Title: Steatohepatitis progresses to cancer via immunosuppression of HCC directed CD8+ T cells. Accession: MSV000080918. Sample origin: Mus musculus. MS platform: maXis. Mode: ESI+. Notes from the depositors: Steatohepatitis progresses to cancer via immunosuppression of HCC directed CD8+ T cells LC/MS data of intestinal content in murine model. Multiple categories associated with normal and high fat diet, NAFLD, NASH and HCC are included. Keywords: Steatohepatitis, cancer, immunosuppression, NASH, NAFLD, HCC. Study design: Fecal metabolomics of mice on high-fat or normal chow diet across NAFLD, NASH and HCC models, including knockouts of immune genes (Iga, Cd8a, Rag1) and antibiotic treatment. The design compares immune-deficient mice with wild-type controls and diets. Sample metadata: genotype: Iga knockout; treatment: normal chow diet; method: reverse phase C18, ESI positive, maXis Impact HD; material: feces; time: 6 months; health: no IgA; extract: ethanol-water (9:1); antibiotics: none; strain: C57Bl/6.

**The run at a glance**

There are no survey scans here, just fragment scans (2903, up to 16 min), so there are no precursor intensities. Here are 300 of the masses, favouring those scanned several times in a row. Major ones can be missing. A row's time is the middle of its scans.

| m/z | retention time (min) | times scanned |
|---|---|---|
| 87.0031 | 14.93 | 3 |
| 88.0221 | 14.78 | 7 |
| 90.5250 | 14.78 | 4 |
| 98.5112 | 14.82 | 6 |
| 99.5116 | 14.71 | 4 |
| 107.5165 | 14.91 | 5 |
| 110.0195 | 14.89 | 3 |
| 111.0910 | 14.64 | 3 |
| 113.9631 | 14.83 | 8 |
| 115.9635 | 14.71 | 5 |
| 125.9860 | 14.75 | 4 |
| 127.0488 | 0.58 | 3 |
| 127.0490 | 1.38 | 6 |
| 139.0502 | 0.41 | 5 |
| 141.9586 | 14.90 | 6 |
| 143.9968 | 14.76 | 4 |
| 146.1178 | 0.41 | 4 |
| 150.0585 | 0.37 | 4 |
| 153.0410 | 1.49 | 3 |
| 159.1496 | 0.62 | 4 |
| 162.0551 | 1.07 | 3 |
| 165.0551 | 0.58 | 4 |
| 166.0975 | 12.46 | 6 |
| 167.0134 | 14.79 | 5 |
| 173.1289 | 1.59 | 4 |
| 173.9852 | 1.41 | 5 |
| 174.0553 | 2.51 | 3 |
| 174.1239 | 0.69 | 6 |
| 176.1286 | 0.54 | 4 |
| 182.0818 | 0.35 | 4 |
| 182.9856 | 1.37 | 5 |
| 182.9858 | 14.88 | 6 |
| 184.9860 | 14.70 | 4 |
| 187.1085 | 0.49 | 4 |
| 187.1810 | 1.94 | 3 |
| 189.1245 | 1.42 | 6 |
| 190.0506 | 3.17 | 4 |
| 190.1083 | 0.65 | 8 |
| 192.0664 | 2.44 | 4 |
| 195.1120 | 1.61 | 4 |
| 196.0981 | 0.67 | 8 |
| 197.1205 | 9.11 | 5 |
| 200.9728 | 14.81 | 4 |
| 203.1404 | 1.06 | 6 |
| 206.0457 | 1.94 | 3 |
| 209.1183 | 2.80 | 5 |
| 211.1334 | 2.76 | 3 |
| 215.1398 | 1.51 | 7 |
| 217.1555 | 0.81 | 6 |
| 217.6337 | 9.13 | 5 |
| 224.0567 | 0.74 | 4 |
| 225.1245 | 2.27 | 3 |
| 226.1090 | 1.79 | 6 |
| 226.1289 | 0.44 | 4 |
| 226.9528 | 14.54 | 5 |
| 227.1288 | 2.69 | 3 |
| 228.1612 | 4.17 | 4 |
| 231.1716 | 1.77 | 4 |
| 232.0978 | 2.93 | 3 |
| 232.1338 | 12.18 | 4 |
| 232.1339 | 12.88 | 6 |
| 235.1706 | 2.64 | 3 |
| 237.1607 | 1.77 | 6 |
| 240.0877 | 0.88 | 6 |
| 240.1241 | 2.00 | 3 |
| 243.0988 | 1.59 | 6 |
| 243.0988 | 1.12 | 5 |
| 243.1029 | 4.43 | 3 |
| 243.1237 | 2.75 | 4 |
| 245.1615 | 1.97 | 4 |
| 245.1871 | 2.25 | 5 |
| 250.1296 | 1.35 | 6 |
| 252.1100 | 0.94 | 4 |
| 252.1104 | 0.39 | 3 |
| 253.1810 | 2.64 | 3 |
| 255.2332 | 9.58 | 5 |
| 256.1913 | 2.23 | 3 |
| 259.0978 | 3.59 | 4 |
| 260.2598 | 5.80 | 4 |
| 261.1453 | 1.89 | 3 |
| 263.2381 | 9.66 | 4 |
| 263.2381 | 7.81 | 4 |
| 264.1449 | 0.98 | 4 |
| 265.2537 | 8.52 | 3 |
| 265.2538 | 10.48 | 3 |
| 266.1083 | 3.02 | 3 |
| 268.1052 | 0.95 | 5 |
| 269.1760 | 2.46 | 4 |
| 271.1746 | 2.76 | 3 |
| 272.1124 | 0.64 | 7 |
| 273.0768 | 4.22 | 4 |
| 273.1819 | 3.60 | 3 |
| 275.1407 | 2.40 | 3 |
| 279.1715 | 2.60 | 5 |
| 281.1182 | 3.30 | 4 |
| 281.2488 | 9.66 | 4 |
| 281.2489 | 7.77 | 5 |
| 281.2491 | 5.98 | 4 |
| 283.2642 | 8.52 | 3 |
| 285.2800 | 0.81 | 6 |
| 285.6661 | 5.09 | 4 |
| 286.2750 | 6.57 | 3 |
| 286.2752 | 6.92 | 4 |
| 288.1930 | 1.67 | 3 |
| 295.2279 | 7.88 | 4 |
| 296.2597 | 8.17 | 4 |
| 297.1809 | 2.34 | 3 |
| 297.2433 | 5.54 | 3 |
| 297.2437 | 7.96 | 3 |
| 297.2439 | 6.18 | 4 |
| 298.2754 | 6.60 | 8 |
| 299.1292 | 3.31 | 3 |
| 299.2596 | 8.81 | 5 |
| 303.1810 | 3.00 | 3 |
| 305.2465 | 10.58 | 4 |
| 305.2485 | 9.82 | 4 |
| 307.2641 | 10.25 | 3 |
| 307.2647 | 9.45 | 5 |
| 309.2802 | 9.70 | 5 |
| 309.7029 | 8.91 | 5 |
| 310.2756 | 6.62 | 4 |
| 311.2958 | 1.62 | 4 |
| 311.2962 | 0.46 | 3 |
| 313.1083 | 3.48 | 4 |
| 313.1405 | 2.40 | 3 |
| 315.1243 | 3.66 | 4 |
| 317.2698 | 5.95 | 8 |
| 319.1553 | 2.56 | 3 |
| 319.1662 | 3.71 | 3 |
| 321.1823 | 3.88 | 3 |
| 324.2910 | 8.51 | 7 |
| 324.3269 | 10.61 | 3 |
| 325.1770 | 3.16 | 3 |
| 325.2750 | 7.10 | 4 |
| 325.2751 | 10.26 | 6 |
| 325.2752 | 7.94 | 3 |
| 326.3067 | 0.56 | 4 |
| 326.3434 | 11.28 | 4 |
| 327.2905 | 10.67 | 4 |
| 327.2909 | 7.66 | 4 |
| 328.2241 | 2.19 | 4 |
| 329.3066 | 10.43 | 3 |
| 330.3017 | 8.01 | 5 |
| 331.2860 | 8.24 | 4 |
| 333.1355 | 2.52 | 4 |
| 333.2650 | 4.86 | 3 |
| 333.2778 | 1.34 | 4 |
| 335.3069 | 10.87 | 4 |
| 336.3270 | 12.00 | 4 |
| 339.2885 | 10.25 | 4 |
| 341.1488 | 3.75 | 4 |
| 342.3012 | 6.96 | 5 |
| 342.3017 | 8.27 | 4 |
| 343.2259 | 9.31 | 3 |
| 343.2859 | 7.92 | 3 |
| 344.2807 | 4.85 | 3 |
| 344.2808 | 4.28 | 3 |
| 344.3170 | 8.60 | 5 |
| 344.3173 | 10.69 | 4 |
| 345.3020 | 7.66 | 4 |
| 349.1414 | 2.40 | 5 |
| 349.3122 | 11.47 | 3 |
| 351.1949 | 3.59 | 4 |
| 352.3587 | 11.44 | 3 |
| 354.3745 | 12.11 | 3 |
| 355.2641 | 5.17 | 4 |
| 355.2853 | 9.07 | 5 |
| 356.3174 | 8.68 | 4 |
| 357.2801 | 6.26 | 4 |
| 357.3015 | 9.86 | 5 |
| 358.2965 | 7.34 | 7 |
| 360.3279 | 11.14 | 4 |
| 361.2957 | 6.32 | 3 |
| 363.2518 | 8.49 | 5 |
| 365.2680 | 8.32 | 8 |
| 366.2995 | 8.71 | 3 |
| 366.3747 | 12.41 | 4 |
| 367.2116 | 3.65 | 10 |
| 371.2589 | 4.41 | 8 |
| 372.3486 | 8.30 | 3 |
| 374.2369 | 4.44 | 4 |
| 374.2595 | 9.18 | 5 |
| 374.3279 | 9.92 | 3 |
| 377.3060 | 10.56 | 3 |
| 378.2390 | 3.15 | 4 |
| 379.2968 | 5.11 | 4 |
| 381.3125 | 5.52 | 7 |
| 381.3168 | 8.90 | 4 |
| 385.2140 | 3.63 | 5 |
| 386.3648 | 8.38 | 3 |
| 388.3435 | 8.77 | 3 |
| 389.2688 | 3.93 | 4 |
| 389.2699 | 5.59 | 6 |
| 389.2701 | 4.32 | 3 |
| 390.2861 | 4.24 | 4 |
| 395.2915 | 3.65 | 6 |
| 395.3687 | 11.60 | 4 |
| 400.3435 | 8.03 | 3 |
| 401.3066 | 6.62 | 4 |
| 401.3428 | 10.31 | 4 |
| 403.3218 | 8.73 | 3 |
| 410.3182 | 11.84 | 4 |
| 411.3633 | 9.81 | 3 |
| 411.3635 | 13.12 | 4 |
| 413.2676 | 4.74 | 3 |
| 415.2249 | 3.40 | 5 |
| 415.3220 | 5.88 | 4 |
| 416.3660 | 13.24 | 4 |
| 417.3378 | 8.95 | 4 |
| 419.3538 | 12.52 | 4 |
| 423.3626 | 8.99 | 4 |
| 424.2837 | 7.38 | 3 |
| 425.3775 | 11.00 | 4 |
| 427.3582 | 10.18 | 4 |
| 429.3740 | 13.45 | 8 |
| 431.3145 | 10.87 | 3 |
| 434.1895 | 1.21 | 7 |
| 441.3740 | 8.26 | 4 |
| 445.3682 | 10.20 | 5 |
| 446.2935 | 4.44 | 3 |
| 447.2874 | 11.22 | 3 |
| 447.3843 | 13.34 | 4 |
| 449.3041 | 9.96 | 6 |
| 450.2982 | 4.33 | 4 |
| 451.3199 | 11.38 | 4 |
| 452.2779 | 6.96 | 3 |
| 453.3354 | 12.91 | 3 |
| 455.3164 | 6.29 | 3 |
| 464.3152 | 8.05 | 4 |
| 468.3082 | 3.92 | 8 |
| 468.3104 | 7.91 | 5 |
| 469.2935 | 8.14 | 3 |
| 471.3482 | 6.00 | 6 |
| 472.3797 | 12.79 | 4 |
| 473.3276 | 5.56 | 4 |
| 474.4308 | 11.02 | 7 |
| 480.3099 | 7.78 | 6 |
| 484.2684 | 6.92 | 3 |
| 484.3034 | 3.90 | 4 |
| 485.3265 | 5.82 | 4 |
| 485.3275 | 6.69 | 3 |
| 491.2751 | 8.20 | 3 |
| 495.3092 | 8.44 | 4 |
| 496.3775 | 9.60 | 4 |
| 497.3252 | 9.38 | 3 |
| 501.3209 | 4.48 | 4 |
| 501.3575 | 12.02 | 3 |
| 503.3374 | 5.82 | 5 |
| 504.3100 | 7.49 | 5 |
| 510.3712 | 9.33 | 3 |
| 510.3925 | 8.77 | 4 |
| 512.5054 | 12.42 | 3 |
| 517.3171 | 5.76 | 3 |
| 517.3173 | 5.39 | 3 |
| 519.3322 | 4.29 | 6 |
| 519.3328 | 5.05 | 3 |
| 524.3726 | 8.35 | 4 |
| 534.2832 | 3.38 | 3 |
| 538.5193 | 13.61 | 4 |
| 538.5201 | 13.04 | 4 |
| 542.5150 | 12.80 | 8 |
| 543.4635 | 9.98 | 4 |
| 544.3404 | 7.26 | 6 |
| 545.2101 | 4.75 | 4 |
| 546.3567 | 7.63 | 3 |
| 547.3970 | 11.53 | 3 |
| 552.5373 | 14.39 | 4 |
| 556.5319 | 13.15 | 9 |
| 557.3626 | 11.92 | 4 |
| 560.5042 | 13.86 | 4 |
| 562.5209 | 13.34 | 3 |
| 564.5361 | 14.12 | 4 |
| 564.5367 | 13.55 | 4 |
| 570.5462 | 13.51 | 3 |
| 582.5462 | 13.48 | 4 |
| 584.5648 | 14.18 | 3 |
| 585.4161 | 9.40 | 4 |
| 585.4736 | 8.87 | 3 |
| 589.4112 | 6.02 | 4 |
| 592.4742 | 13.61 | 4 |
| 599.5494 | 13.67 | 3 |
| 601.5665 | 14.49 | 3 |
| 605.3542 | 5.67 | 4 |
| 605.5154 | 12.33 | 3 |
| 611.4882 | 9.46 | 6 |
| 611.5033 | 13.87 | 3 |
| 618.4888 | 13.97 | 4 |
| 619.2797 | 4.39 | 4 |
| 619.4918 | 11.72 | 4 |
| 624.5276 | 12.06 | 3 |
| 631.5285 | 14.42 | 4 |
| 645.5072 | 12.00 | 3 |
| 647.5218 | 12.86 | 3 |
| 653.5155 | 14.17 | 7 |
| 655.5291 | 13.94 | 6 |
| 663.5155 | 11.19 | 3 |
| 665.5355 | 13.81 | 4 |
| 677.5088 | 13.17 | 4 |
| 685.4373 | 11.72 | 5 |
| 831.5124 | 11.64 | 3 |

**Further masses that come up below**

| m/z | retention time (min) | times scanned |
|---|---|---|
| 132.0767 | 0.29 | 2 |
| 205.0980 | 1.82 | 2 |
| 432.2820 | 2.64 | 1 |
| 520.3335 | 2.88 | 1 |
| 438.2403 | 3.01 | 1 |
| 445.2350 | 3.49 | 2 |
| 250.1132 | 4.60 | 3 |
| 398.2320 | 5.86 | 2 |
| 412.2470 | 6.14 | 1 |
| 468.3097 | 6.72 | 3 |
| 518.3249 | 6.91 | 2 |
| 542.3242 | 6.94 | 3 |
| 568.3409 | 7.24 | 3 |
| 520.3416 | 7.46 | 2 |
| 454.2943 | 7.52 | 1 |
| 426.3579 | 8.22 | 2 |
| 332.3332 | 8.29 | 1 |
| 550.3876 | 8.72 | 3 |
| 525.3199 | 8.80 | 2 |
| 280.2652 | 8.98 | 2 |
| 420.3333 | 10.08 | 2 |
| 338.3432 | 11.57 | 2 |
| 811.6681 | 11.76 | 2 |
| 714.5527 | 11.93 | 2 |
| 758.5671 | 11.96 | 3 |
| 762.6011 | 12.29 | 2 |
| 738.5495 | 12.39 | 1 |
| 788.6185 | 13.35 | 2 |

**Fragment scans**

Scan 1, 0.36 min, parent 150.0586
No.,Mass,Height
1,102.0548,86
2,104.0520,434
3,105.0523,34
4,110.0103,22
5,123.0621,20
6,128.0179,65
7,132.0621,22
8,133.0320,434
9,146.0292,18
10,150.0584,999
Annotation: Likely Methionine, CSCCC(N)C(=O)O (C5H11NO2S, [M+H]+). (p = 0.85). Likely class: Carboxylic acids and derivatives. This scan alone may not settle the call.
Structure candidates for C5H11NO2S [M+H]+, most likely first:
- Methionine, CSCCC(N)C(=O)O, p=0.85
- something else, p=0.15
Annotated peaks:
- m/z 102.0548 C4H8NO2+ (loss of CH4S)
- m/z 104.0520 C4H10NS+ (loss of CH2O2)
- m/z 133.0320 C5H9O2S+ (loss of NH3)
- m/z 150.0584 C5H12NO2S+ (precursor)

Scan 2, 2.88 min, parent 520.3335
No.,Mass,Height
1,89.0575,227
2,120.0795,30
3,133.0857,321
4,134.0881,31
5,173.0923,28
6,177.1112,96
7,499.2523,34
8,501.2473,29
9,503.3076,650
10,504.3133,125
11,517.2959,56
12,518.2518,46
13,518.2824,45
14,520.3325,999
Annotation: Likely undecaethylene glycol, OCCOCCOCCOCCOCCOCCOCCOCCOCCOCCOCCO (C22H46O12, [M+NH4]+). This scan alone may not settle the call. (p = 0.75).
Structure candidates for C22H46O12 [M+NH4]+, most likely first:
- undecaethylene glycol, OCCOCCOCCOCCOCCOCCOCCOCCOCCOCCOCCO, p=0.75
- something else, p=0.25
Annotated peaks:
- m/z 133.0857 C6H13O3+ (piece *CCOCCOCCO)
- m/z 177.1112 C8H17O4+ (piece *CCOCCOCCOCCO)
- m/z 503.3076 C22H47O12+ (loss of NH3)
- m/z 520.3325 C22H50NO12+ (precursor)

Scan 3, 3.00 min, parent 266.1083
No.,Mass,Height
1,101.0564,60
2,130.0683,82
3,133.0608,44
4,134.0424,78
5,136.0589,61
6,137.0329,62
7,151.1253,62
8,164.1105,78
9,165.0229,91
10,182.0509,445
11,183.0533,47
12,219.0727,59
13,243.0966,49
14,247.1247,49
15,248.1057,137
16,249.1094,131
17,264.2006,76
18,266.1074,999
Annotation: Tentatively CSc1nc(NCC=C(C)CO)c2[nH]cnc2n1 (C11H15N5OS, [M+H]+).

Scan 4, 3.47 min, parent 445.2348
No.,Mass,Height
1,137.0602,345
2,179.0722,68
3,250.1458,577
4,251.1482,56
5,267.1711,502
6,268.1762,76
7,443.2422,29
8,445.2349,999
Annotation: Tentatively JBIR-94, COc1cc(CCC(=O)NCCCCNC(=O)CCc2ccc(O)c(OC)c2)ccc1O (C24H32N2O6, [M+H]+). (p = 0.65). Likely class: Phenols.
Structure candidates for C24H32N2O6 [M+H]+, most likely first:
- JBIR-94, COc1cc(CCC(=O)NCCCCNC(=O)CCc2ccc(O)c(OC)c2)ccc1O, p=0.65
- something else, p=0.35
Annotated peaks:
- m/z 137.0602 C8H9O2+
- m/z 179.0722 C13H9N+•
- m/z 250.1458 C17H18N2+•
- m/z 445.2349 C24H33N2O6+ (precursor)

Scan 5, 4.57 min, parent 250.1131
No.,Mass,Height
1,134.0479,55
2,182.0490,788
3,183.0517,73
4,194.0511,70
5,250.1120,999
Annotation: Tentatively N-(3-methylbut-2-enyl)-2-methylsulfanyl-7H-purin-6-amine, CSc1nc(NCC=C(C)C)c2[nH]cnc2n1 (C11H15N5S, [M+H]+). This scan alone may not settle the call. (p = 0.54).
Structure candidates for C11H15N5S [M+H]+, most likely first:
- N-(3-methylbut-2-enyl)-2-methylsulfanyl-7H-purin-6-amine, CSc1nc(NCC=C(C)C)c2[nH]cnc2n1, p=0.54
- something else, p=0.46
Annotated peaks:
- m/z 182.0490 C6H8N5S+ (loss of C5H8)
- m/z 250.1120 C11H16N5S+ (precursor)

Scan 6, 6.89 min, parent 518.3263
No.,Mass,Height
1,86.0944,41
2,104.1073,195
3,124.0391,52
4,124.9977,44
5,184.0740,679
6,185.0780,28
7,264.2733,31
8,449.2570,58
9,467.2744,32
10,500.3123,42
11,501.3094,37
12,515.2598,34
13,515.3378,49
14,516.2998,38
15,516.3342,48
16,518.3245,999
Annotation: Lipid: LPC 18:3 (C26H48NO7P, [M+H]+). The chain is known only by its carbons and double bonds.
Annotated peaks:
- m/z 104.1073 C5H14NO+
- m/z 124.0391 C6H6NO2+
- m/z 184.0740 C5H15NO4P+
- m/z 500.3123 C26H47NO6P+ (loss of H2O)
- m/z 518.3245 C26H49NO7P+ (precursor)

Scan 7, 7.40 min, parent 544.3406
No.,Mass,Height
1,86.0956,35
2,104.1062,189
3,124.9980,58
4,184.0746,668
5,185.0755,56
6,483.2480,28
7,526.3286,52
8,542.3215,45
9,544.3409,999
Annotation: Likely the lipid LPC 20:4 (C28H50NO7P, [M+H]+). (p = 0.88).
Annotated peaks:
- m/z 86.0956 C5H12N+
- m/z 104.1062 C5H14NO+
- m/z 526.3286 C28H49NO6P+ (loss of H2O)
- m/z 544.3409 C28H51NO7P+ (precursor)

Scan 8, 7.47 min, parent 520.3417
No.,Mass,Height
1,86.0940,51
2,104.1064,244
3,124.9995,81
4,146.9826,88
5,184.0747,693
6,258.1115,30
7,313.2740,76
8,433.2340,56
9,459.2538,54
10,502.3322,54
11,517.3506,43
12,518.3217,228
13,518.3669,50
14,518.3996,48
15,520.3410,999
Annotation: Tentatively the lipid LPC 18:2 (C26H50NO7P, [M+H]+). (p = 0.67).
Annotated peaks:
- m/z 104.1064 C5H14NO+
- m/z 124.9995 C2H6O4P+
- m/z 184.0747 C12H10NO+
- m/z 258.1115 C15H16NO3+
- m/z 313.2740 C19H37O3+
- m/z 433.2340 C21H38O7P+ (loss of C5H13N)
- m/z 520.3410 C26H51NO7P+ (precursor)

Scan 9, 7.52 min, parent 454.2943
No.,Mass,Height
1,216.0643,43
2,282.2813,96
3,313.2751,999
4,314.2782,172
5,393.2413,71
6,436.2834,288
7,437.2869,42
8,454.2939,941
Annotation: LPE 16:0, C21H44NO7P, [M+H]+; lysophosphatidylethanolamine by its class-specific fragments.
Annotated peaks:
- m/z 436.2834 C21H43NO6P+ (loss of H2O)
- m/z 454.2939 C21H45NO7P+ (precursor)

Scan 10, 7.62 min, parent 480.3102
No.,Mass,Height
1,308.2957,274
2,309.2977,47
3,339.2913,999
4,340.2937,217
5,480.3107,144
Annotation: LPE 18:1, C23H46NO7P, [M+H]+; lysophosphatidylethanolamine by its class-specific fragments. Double-bond position and branching are not determined.
Annotated peaks:
- m/z 308.2957 C20H38NO+
- m/z 480.3107 C23H47NO7P+ (precursor)

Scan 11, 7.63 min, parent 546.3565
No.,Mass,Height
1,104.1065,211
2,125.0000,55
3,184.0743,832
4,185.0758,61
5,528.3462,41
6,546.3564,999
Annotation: Fragments are those of a lysophosphatidylcholine. Mass fits LPC 20:3, C28H52NO7P, as [M+H]+.
Annotated peaks:
- m/z 104.1065 C5H14NO+
- m/z 125.0000 C2H6O4P+
- m/z 528.3462 C28H51NO6P+ (loss of H2O)
- m/z 546.3564 C28H53NO7P+ (precursor)

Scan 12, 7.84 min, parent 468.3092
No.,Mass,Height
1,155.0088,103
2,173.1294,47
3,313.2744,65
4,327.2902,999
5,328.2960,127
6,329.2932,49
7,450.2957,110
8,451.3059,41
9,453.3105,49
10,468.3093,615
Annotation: Lipid: LPE 17:0 (C22H46NO7P, [M+H]+).
Annotated peaks:
- m/z 313.2744 C19H37O3+
- m/z 327.2902 C20H39O3+
- m/z 450.2957 C22H45NO6P+ (loss of H2O)
- m/z 468.3093 C22H47NO7P+ (precursor)

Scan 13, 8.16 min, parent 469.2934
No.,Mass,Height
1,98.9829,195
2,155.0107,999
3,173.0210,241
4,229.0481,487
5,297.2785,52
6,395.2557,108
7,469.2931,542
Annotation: Lipid LPG O-16:1 (C22H45O8P, [M+H]+); chains and positions are not fixed. (p = 0.94).
Annotated peaks:
- m/z 155.0107 C3H8O5P+
- m/z 173.0210 C3H10O6P+
- m/z 297.2785 C19H37O2+
- m/z 395.2557 C19H40O6P+ (loss of C3H6O2)
- m/z 469.2931 C22H46O8P+ (precursor)

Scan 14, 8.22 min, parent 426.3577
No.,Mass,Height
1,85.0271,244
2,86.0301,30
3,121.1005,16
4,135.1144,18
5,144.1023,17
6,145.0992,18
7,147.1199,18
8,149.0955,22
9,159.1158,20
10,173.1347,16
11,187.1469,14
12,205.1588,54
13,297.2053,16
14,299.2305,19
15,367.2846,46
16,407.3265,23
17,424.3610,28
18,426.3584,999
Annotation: Lipid: CAR 18:1 (C25H47NO4, [M+H]+).
Annotated peaks:
- m/z 121.1005 C9H13+
- m/z 144.1023 C7H14NO2+
- m/z 149.0955 C10H13O+
- m/z 159.1158 C12H15+
- m/z 187.1469 C14H19+
- m/z 205.1588 C14H21O+
- m/z 297.2053 C17H29O4+
- m/z 367.2846 C22H39O4+ (loss of C3H9N)
- m/z 426.3584 C25H48NO4+ (precursor)

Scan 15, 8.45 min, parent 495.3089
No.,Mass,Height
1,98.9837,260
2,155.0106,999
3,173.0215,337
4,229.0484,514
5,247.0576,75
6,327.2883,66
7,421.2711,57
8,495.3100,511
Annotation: Likely the lipid LPG O-18:2 (C24H47O8P, [M+H]+). (p = 0.74).
Annotated peaks:
- m/z 98.9837 H4O4P+
- m/z 155.0106 C3H8O5P+
- m/z 173.0215 C3H10O6P+
- m/z 247.0576 C6H16O8P+
- m/z 327.2883 C20H39O3+
- m/z 421.2711 C21H42O6P+ (loss of C3H6O2)
- m/z 495.3100 C24H48O8P+ (precursor)

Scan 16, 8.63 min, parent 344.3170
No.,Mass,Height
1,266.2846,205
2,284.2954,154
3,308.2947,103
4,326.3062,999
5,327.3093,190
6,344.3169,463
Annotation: Likely the lipid Cer 20:0;O2 (C20H41NO3, [M+H]+). (p = 0.89).
Annotated peaks:
- m/z 266.2846 C18H36N+ (loss of C2H6O3)
- m/z 284.2954 C18H38NO+ (loss of C2H4O2)
- m/z 308.2947 C20H38NO+ (loss of 2 H2O)
- m/z 326.3062 C20H40NO2+ (loss of H2O)
- m/z 344.3169 C20H42NO3+ (precursor)

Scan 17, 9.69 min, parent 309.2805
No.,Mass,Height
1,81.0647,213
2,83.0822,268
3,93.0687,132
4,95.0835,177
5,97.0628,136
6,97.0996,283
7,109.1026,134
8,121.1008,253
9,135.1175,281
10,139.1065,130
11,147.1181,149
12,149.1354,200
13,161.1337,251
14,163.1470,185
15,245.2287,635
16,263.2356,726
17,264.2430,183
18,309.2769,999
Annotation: Likely the lipid FA 18:2 ethyl ester (C20H36O2, [M+H]+).

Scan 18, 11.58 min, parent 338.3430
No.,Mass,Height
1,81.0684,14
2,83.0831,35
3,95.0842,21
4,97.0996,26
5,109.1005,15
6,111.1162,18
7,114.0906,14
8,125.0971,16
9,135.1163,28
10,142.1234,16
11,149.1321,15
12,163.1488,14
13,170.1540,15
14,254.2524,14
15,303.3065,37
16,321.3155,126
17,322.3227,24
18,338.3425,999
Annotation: Tentatively the lipid FA 22:1 amide (C22H43NO, [M+H]+). (p = 0.50).
Annotated peaks:
- m/z 109.1005 C8H13+
- m/z 111.1162 C8H15+
- m/z 114.0906 C6H12NO+
- m/z 135.1163 C10H15+
- m/z 142.1234 C8H16NO+
- m/z 149.1321 C11H17+
- m/z 163.1488 C12H19+
- m/z 170.1540 C10H20NO+
- m/z 321.3155 C22H41O+ (loss of NH3)
- m/z 338.3425 C22H44NO+ (precursor)

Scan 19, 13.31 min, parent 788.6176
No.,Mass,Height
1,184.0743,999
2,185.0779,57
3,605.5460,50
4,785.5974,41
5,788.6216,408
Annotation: [M+H]+ of PC 36:1, C44H86NO8P (rule-based lipid annotation). Only the total of carbons and double bonds is known.

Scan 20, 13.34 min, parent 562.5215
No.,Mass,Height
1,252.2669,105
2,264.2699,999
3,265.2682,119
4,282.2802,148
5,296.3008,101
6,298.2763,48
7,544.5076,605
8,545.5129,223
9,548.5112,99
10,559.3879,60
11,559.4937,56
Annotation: [M+H]+ of Cer 18:1;O2/18:2, C36H67NO3 (rule-based lipid annotation).
Annotated peaks:
- m/z 544.5076 C36H66NO2+ (loss of H2O)

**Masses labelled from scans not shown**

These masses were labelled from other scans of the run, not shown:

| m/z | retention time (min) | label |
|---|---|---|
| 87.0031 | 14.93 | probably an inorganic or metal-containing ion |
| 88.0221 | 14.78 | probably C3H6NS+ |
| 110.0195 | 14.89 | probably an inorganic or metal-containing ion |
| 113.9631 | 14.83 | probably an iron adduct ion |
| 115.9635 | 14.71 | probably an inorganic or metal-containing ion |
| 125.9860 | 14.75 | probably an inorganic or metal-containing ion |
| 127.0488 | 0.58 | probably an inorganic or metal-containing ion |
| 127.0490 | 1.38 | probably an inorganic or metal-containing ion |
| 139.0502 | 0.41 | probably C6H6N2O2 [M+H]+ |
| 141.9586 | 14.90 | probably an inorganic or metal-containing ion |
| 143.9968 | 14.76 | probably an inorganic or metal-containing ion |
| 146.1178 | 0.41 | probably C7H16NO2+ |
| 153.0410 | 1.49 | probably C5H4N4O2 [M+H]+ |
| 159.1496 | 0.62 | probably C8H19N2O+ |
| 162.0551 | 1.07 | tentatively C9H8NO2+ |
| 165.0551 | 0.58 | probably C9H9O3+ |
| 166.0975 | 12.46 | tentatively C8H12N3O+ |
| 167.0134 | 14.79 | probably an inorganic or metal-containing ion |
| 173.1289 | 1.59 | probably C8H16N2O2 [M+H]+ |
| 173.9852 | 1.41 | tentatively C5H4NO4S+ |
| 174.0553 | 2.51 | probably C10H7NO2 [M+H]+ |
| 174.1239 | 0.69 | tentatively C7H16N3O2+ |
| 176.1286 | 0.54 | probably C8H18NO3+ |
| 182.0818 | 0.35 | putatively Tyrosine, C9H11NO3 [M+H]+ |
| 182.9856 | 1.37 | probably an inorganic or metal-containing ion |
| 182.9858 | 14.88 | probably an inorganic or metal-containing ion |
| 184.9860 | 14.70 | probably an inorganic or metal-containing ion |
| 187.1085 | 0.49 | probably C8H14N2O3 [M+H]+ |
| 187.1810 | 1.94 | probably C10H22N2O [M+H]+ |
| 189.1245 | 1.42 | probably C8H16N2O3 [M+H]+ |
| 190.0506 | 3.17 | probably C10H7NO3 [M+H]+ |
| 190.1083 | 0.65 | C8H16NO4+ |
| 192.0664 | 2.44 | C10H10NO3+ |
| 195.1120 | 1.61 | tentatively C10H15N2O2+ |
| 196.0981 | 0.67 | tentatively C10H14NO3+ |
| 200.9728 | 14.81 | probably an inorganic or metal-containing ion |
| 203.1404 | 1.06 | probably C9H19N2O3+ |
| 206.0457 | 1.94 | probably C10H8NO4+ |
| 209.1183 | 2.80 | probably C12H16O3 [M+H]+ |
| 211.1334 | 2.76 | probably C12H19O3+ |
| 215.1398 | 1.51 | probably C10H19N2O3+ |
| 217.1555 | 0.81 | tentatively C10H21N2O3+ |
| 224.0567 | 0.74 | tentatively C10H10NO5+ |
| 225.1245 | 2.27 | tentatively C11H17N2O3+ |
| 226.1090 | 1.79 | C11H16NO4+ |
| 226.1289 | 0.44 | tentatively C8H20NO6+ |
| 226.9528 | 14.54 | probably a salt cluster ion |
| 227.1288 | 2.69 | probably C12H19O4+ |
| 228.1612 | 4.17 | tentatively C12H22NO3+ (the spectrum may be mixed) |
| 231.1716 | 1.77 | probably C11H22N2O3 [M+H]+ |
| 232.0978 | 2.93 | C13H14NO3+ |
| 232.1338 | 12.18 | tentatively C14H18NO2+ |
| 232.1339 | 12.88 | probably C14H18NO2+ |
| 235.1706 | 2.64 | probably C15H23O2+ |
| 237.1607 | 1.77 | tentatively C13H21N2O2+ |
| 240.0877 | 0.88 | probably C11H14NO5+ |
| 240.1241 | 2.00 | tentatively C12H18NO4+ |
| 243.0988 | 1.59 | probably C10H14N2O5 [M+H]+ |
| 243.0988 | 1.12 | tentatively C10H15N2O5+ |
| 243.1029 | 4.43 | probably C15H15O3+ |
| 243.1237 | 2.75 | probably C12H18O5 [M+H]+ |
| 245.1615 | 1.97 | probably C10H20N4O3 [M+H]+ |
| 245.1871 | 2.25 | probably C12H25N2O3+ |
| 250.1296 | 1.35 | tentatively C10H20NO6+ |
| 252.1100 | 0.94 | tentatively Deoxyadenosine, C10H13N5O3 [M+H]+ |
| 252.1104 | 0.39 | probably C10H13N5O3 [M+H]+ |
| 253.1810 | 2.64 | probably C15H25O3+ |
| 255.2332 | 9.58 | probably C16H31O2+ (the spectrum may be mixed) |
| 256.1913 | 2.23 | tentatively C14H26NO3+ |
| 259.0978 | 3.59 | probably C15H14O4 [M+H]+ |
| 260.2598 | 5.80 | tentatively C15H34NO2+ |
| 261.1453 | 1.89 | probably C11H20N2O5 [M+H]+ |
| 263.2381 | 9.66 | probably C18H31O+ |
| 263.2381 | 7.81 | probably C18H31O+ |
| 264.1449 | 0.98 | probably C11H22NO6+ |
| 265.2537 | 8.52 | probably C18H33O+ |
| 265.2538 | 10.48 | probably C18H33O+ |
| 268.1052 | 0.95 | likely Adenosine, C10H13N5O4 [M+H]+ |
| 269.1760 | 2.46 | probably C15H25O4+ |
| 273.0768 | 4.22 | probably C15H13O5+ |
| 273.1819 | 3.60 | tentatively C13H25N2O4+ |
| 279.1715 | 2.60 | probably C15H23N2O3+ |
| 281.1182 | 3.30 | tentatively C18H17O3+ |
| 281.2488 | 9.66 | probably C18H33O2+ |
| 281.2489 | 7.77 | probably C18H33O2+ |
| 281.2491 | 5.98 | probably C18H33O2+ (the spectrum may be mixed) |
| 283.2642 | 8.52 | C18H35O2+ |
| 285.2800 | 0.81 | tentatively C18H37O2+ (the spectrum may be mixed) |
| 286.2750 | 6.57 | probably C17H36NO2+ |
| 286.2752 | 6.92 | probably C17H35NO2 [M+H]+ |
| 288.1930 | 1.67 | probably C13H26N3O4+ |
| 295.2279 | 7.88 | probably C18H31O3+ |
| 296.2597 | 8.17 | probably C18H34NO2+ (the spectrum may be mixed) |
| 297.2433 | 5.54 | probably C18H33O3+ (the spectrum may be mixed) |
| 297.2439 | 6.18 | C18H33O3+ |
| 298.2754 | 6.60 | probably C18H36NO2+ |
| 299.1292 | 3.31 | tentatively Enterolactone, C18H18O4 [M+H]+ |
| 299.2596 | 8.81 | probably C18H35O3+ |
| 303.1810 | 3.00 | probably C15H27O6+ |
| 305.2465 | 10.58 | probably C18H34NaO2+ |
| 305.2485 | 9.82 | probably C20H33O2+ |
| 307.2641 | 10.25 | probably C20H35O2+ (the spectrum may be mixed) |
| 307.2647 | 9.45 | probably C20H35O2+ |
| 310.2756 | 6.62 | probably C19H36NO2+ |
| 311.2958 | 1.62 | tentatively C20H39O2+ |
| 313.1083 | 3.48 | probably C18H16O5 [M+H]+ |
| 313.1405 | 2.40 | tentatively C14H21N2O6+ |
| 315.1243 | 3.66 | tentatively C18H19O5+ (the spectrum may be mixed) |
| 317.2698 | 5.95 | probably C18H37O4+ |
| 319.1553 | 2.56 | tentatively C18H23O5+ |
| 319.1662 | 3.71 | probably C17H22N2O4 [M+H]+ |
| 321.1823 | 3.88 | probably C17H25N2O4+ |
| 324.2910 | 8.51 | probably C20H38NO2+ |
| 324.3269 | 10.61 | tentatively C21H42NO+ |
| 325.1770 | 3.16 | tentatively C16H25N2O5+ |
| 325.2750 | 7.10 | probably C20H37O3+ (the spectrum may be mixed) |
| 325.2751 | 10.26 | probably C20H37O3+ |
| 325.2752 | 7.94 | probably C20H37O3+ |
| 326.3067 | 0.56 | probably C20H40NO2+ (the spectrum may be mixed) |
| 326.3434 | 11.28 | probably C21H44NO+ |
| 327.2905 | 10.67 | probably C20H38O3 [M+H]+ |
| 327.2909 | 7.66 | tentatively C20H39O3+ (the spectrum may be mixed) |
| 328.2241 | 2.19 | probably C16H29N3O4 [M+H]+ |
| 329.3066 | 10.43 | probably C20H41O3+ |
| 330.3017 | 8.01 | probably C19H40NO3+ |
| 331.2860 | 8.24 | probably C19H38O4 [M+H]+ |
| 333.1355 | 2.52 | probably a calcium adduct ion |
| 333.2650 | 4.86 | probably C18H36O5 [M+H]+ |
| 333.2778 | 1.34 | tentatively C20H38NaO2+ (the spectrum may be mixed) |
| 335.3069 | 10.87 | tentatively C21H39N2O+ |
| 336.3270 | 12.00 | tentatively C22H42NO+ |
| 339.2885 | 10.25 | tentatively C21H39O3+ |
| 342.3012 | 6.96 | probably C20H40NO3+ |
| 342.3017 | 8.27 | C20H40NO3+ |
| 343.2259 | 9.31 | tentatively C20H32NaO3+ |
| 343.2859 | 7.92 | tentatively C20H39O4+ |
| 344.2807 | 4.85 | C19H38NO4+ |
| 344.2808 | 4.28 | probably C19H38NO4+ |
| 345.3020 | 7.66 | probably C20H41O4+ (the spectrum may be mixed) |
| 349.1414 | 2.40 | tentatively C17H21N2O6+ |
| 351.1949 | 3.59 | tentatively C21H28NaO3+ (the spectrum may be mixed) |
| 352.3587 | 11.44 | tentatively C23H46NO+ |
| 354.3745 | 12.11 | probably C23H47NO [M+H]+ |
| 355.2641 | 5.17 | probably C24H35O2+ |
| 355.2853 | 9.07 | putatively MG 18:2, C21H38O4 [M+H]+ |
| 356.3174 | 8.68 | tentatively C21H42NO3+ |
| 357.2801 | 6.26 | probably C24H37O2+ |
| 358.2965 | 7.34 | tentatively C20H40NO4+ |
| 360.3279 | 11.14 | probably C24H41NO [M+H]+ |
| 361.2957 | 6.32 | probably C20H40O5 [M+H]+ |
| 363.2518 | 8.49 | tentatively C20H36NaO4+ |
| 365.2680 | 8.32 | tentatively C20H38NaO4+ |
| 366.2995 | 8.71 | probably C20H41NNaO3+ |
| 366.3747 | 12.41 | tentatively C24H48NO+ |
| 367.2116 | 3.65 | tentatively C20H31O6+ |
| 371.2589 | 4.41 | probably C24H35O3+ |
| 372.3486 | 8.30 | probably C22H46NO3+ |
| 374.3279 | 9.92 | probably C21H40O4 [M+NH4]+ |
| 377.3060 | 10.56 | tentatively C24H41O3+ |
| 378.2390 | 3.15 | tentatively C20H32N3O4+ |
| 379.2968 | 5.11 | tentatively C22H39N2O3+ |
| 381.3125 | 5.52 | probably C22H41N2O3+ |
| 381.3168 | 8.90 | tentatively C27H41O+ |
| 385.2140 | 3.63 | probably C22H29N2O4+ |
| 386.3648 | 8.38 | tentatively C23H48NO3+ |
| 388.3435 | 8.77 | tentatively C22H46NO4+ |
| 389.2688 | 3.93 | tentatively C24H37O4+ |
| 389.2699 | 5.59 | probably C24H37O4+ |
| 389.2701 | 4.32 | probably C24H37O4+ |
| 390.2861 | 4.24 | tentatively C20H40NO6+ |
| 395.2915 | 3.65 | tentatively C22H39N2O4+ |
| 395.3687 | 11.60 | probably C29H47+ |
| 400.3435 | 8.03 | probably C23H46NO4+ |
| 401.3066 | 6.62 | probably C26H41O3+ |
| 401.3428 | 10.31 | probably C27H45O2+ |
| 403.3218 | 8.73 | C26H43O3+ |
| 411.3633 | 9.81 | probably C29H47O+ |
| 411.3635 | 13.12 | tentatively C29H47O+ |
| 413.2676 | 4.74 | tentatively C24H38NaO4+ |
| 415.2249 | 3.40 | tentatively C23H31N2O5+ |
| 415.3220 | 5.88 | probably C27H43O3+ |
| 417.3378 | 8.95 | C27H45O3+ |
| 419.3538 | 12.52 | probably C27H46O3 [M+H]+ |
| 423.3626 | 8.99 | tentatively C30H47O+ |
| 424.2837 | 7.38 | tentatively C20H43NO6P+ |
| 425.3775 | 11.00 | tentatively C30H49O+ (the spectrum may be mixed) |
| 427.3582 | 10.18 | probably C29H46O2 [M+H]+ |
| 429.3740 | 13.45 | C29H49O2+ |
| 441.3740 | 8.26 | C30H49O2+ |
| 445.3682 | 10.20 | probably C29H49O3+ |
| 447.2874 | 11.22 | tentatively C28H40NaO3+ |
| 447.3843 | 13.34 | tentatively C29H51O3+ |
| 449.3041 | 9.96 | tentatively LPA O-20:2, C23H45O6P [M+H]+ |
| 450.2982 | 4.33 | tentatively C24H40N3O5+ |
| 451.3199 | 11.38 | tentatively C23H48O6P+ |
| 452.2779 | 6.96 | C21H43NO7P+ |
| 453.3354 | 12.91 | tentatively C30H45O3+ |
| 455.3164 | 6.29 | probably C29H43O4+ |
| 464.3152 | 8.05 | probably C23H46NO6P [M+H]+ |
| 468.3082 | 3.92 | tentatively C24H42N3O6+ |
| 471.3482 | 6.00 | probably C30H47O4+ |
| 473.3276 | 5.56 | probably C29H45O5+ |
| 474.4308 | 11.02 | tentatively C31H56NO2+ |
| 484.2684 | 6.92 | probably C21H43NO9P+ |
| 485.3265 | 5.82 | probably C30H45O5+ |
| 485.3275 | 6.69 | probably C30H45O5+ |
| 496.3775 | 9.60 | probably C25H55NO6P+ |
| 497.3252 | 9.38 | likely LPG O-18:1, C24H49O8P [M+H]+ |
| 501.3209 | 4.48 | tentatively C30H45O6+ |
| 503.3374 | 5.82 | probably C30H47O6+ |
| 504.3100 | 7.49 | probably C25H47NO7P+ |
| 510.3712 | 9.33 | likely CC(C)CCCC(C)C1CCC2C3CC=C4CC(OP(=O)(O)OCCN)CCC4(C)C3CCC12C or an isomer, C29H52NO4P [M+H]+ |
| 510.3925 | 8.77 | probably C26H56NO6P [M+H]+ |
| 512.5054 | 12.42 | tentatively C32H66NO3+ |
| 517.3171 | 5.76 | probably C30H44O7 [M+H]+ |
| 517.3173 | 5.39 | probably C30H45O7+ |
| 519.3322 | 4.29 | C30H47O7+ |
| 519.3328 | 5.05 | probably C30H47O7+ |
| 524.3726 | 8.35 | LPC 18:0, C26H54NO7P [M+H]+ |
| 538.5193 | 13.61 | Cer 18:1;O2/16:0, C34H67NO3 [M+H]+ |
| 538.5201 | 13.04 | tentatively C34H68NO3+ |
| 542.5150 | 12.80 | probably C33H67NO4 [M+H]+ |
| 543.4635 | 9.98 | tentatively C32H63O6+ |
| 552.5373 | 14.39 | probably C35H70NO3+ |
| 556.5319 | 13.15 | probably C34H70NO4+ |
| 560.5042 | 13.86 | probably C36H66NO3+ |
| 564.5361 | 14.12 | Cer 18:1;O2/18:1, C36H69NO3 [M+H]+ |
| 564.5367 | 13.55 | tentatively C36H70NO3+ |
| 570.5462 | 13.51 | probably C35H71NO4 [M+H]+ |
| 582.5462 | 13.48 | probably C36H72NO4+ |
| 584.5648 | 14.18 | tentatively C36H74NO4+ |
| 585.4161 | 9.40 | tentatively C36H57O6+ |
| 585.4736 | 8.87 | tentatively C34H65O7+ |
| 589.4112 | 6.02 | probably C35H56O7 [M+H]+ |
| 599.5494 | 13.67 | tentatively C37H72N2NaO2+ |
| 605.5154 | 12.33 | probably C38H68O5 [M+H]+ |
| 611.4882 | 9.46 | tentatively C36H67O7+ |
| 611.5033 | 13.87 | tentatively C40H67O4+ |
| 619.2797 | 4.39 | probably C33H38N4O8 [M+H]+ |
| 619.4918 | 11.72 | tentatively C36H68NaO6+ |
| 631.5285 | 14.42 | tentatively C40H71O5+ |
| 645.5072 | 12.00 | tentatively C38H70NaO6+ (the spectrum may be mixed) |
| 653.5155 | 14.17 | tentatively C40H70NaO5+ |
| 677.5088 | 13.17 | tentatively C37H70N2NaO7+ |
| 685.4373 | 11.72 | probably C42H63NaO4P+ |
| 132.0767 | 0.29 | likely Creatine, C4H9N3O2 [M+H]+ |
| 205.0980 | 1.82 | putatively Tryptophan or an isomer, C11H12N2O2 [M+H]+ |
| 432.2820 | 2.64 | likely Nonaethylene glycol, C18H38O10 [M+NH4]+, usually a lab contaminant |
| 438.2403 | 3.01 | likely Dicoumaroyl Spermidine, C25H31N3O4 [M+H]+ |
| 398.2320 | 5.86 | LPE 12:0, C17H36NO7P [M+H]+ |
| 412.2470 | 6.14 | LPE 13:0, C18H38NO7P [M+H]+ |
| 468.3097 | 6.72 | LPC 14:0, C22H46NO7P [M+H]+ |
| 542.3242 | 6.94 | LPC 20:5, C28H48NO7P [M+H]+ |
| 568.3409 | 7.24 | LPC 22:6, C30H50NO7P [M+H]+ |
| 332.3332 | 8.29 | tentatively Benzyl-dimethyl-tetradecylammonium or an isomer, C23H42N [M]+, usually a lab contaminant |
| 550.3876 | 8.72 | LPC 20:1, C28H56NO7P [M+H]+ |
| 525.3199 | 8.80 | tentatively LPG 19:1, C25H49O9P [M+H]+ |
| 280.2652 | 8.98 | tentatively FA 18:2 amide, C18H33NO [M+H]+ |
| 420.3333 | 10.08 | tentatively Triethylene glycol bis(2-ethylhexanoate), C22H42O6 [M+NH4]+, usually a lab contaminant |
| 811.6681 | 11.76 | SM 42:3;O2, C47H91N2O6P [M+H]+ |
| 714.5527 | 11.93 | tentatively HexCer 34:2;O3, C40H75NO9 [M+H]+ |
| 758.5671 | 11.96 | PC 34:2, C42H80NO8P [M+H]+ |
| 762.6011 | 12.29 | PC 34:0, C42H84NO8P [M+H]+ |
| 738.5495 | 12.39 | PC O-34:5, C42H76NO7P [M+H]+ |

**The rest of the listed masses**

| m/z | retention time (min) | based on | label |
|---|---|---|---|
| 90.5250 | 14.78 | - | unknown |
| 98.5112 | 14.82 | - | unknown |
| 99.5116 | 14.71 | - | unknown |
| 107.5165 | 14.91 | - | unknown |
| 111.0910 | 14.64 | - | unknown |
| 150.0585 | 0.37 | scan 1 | likely Methionine, C5H11NO2S [M+H]+ |
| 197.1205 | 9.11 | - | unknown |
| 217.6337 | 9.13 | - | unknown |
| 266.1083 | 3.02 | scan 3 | tentatively CSc1nc(NCC=C(C)CO)c2[nH]cnc2n1, C11H15N5OS [M+H]+ |
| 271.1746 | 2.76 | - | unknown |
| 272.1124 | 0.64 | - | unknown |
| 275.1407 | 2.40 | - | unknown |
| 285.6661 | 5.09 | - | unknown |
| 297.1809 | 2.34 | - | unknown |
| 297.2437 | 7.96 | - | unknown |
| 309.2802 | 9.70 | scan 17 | likely FA 18:2 ethyl ester, C20H36O2 [M+H]+ |
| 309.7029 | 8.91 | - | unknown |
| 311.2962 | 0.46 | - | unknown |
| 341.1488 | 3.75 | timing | probably [M+Na]+ of the molecule that gives 319.1662 (C17H22N2O4) |
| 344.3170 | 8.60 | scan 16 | likely Cer 20:0;O2, C20H41NO3 [M+H]+ |
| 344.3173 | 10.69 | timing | probably [M+NH4]+ of the molecule that gives 327.2905 (C20H38O3) |
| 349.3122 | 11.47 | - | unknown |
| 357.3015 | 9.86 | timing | probably [M+H]+ of the molecule that gives 374.3279 (C21H40O4) |
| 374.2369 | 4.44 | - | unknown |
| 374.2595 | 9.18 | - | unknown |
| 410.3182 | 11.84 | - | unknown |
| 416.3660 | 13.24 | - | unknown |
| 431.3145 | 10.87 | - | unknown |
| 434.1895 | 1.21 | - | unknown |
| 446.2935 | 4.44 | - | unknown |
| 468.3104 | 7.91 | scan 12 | LPE 17:0, C22H46NO7P [M+H]+ |
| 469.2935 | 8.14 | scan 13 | LPG O-16:1, C22H45O8P [M+H]+ |
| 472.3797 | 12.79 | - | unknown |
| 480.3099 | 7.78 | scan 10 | LPE 18:1, C23H46NO7P [M+H]+ |
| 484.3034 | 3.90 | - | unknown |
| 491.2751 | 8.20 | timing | probably [M+Na]+ of the molecule that gives 469.2935 (LPG O-16:1) |
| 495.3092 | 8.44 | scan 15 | likely LPG O-18:2, C24H47O8P [M+H]+ |
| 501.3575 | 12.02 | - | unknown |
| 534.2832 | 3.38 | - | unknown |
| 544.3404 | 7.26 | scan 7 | likely LPC 20:4, C28H50NO7P [M+H]+ |
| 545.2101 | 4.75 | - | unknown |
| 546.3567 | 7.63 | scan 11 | LPC 20:3, C28H52NO7P [M+H]+ |
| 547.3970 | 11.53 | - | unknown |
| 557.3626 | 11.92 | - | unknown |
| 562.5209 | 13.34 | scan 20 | Cer 18:1;O2/18:2, C36H67NO3 [M+H]+ |
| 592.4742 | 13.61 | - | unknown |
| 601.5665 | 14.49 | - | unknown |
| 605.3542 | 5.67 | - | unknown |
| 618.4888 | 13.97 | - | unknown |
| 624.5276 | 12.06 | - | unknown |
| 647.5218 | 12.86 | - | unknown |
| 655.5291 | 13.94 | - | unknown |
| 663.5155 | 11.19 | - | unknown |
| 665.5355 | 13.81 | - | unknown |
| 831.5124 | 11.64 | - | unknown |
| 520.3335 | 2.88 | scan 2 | likely undecaethylene glycol, C22H46O12 [M+NH4]+, usually a lab contaminant |
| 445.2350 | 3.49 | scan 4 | tentatively JBIR-94, C24H32N2O6 [M+H]+ |
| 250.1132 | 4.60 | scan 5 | tentatively N-(3-methylbut-2-enyl)-2-methylsulfanyl-7H-purin-6-amine, C11H15N5S [M+H]+ |
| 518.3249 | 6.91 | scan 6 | LPC 18:3, C26H48NO7P [M+H]+ |
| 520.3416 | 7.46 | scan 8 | tentatively LPC 18:2, C26H50NO7P [M+H]+ |
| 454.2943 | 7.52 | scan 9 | LPE 16:0, C21H44NO7P [M+H]+ |
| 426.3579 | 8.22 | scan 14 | CAR 18:1, C25H47NO4 [M+H]+ |
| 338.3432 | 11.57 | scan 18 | tentatively FA 22:1 amide, C22H43NO [M+H]+, usually a lab contaminant |
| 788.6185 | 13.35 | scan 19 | PC 36:1, C44H86NO8P [M+H]+ |

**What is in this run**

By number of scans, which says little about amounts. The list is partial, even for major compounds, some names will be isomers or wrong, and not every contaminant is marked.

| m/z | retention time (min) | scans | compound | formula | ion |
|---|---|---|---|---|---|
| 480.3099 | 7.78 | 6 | LPE 18:1 | C23H46NO7P | [M+H]+ |
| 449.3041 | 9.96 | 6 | tentatively LPA O-20:2 | C23H45O6P | [M+H]+ |
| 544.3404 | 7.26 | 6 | likely LPC 20:4 | C28H50NO7P | [M+H]+ |
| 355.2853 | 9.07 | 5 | putatively MG 18:2 | C21H38O4 | [M+H]+ |
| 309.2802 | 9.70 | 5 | likely FA 18:2 ethyl ester | C20H36O2 | [M+H]+ |
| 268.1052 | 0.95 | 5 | likely Adenosine | C10H13N5O4 | [M+H]+ |
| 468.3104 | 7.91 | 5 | LPE 17:0 | C22H46NO7P | [M+H]+ |
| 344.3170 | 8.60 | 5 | likely Cer 20:0;O2 | C20H41NO3 | [M+H]+ |
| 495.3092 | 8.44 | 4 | likely LPG O-18:2 | C24H47O8P | [M+H]+ |
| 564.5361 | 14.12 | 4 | Cer 18:1;O2/18:1 | C36H69NO3 | [M+H]+ |
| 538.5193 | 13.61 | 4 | Cer 18:1;O2/16:0 | C34H67NO3 | [M+H]+ |
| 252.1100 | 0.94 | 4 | tentatively Deoxyadenosine | C10H13N5O3 | [M+H]+ |
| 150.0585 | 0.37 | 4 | likely Methionine | C5H11NO2S | [M+H]+ |
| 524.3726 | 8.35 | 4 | LPC 18:0 | C26H54NO7P | [M+H]+ |
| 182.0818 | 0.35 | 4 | putatively Tyrosine | C9H11NO3 | [M+H]+ |
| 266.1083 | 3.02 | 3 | tentatively CSc1nc(NCC=C(C)CO)c2[nH]cnc2n1 | C11H15N5OS | [M+H]+ |
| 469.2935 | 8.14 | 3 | LPG O-16:1 | C22H45O8P | [M+H]+ |
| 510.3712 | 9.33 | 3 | likely CC(C)CCCC(C)C1CCC2C3CC=C4CC(OP(=O)(O)OCCN)CCC4(C)C3CCC12C or an isomer | C29H52NO4P | [M+H]+ |
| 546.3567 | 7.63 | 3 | LPC 20:3 | C28H52NO7P | [M+H]+ |
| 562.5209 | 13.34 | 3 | Cer 18:1;O2/18:2 | C36H67NO3 | [M+H]+ |
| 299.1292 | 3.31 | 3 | tentatively Enterolactone | C18H18O4 | [M+H]+ |
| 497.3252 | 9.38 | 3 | likely LPG O-18:1 | C24H49O8P | [M+H]+ |
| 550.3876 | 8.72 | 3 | LPC 20:1 | C28H56NO7P | [M+H]+ |
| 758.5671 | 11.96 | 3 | PC 34:2 | C42H80NO8P | [M+H]+ |
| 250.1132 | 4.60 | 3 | tentatively N-(3-methylbut-2-enyl)-2-methylsulfanyl-7H-purin-6-amine | C11H15N5S | [M+H]+ |
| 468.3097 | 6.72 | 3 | LPC 14:0 | C22H46NO7P | [M+H]+ |
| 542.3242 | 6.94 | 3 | LPC 20:5 | C28H48NO7P | [M+H]+ |
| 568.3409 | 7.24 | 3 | LPC 22:6 | C30H50NO7P | [M+H]+ |
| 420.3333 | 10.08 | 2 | tentatively Triethylene glycol bis(2-ethylhexanoate), usually a lab contaminant | C22H42O6 | [M+NH4]+ |
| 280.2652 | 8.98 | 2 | tentatively FA 18:2 amide | C18H33NO | [M+H]+ |
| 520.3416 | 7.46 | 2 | tentatively LPC 18:2 | C26H50NO7P | [M+H]+ |
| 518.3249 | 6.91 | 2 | LPC 18:3 | C26H48NO7P | [M+H]+ |
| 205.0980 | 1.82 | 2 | putatively Tryptophan or an isomer | C11H12N2O2 | [M+H]+ |
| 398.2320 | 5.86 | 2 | LPE 12:0 | C17H36NO7P | [M+H]+ |
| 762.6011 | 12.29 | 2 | PC 34:0 | C42H84NO8P | [M+H]+ |
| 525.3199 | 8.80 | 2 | tentatively LPG 19:1 | C25H49O9P | [M+H]+ |
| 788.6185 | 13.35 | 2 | PC 36:1 | C44H86NO8P | [M+H]+ |
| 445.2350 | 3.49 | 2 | tentatively JBIR-94 | C24H32N2O6 | [M+H]+ |
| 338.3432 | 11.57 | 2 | tentatively FA 22:1 amide, usually a lab contaminant | C22H43NO | [M+H]+ |
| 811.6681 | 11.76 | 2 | SM 42:3;O2 | C47H91N2O6P | [M+H]+ |
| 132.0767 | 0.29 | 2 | likely Creatine | C4H9N3O2 | [M+H]+ |
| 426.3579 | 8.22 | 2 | CAR 18:1 | C25H47NO4 | [M+H]+ |
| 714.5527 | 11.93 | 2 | tentatively HexCer 34:2;O3 | C40H75NO9 | [M+H]+ |
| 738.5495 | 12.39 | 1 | PC O-34:5 | C42H76NO7P | [M+H]+ |
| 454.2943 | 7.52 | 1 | LPE 16:0 | C21H44NO7P | [M+H]+ |
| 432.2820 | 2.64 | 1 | likely Nonaethylene glycol, usually a lab contaminant | C18H38O10 | [M+NH4]+ |
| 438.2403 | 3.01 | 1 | likely Dicoumaroyl Spermidine | C25H31N3O4 | [M+H]+ |
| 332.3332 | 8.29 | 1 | tentatively Benzyl-dimethyl-tetradecylammonium or an isomer, usually a lab contaminant | C23H42N | [M]+ |
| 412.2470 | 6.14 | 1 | LPE 13:0 | C18H38NO7P | [M+H]+ |
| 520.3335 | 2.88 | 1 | likely undecaethylene glycol, usually a lab contaminant | C22H46O12 | [M+NH4]+ |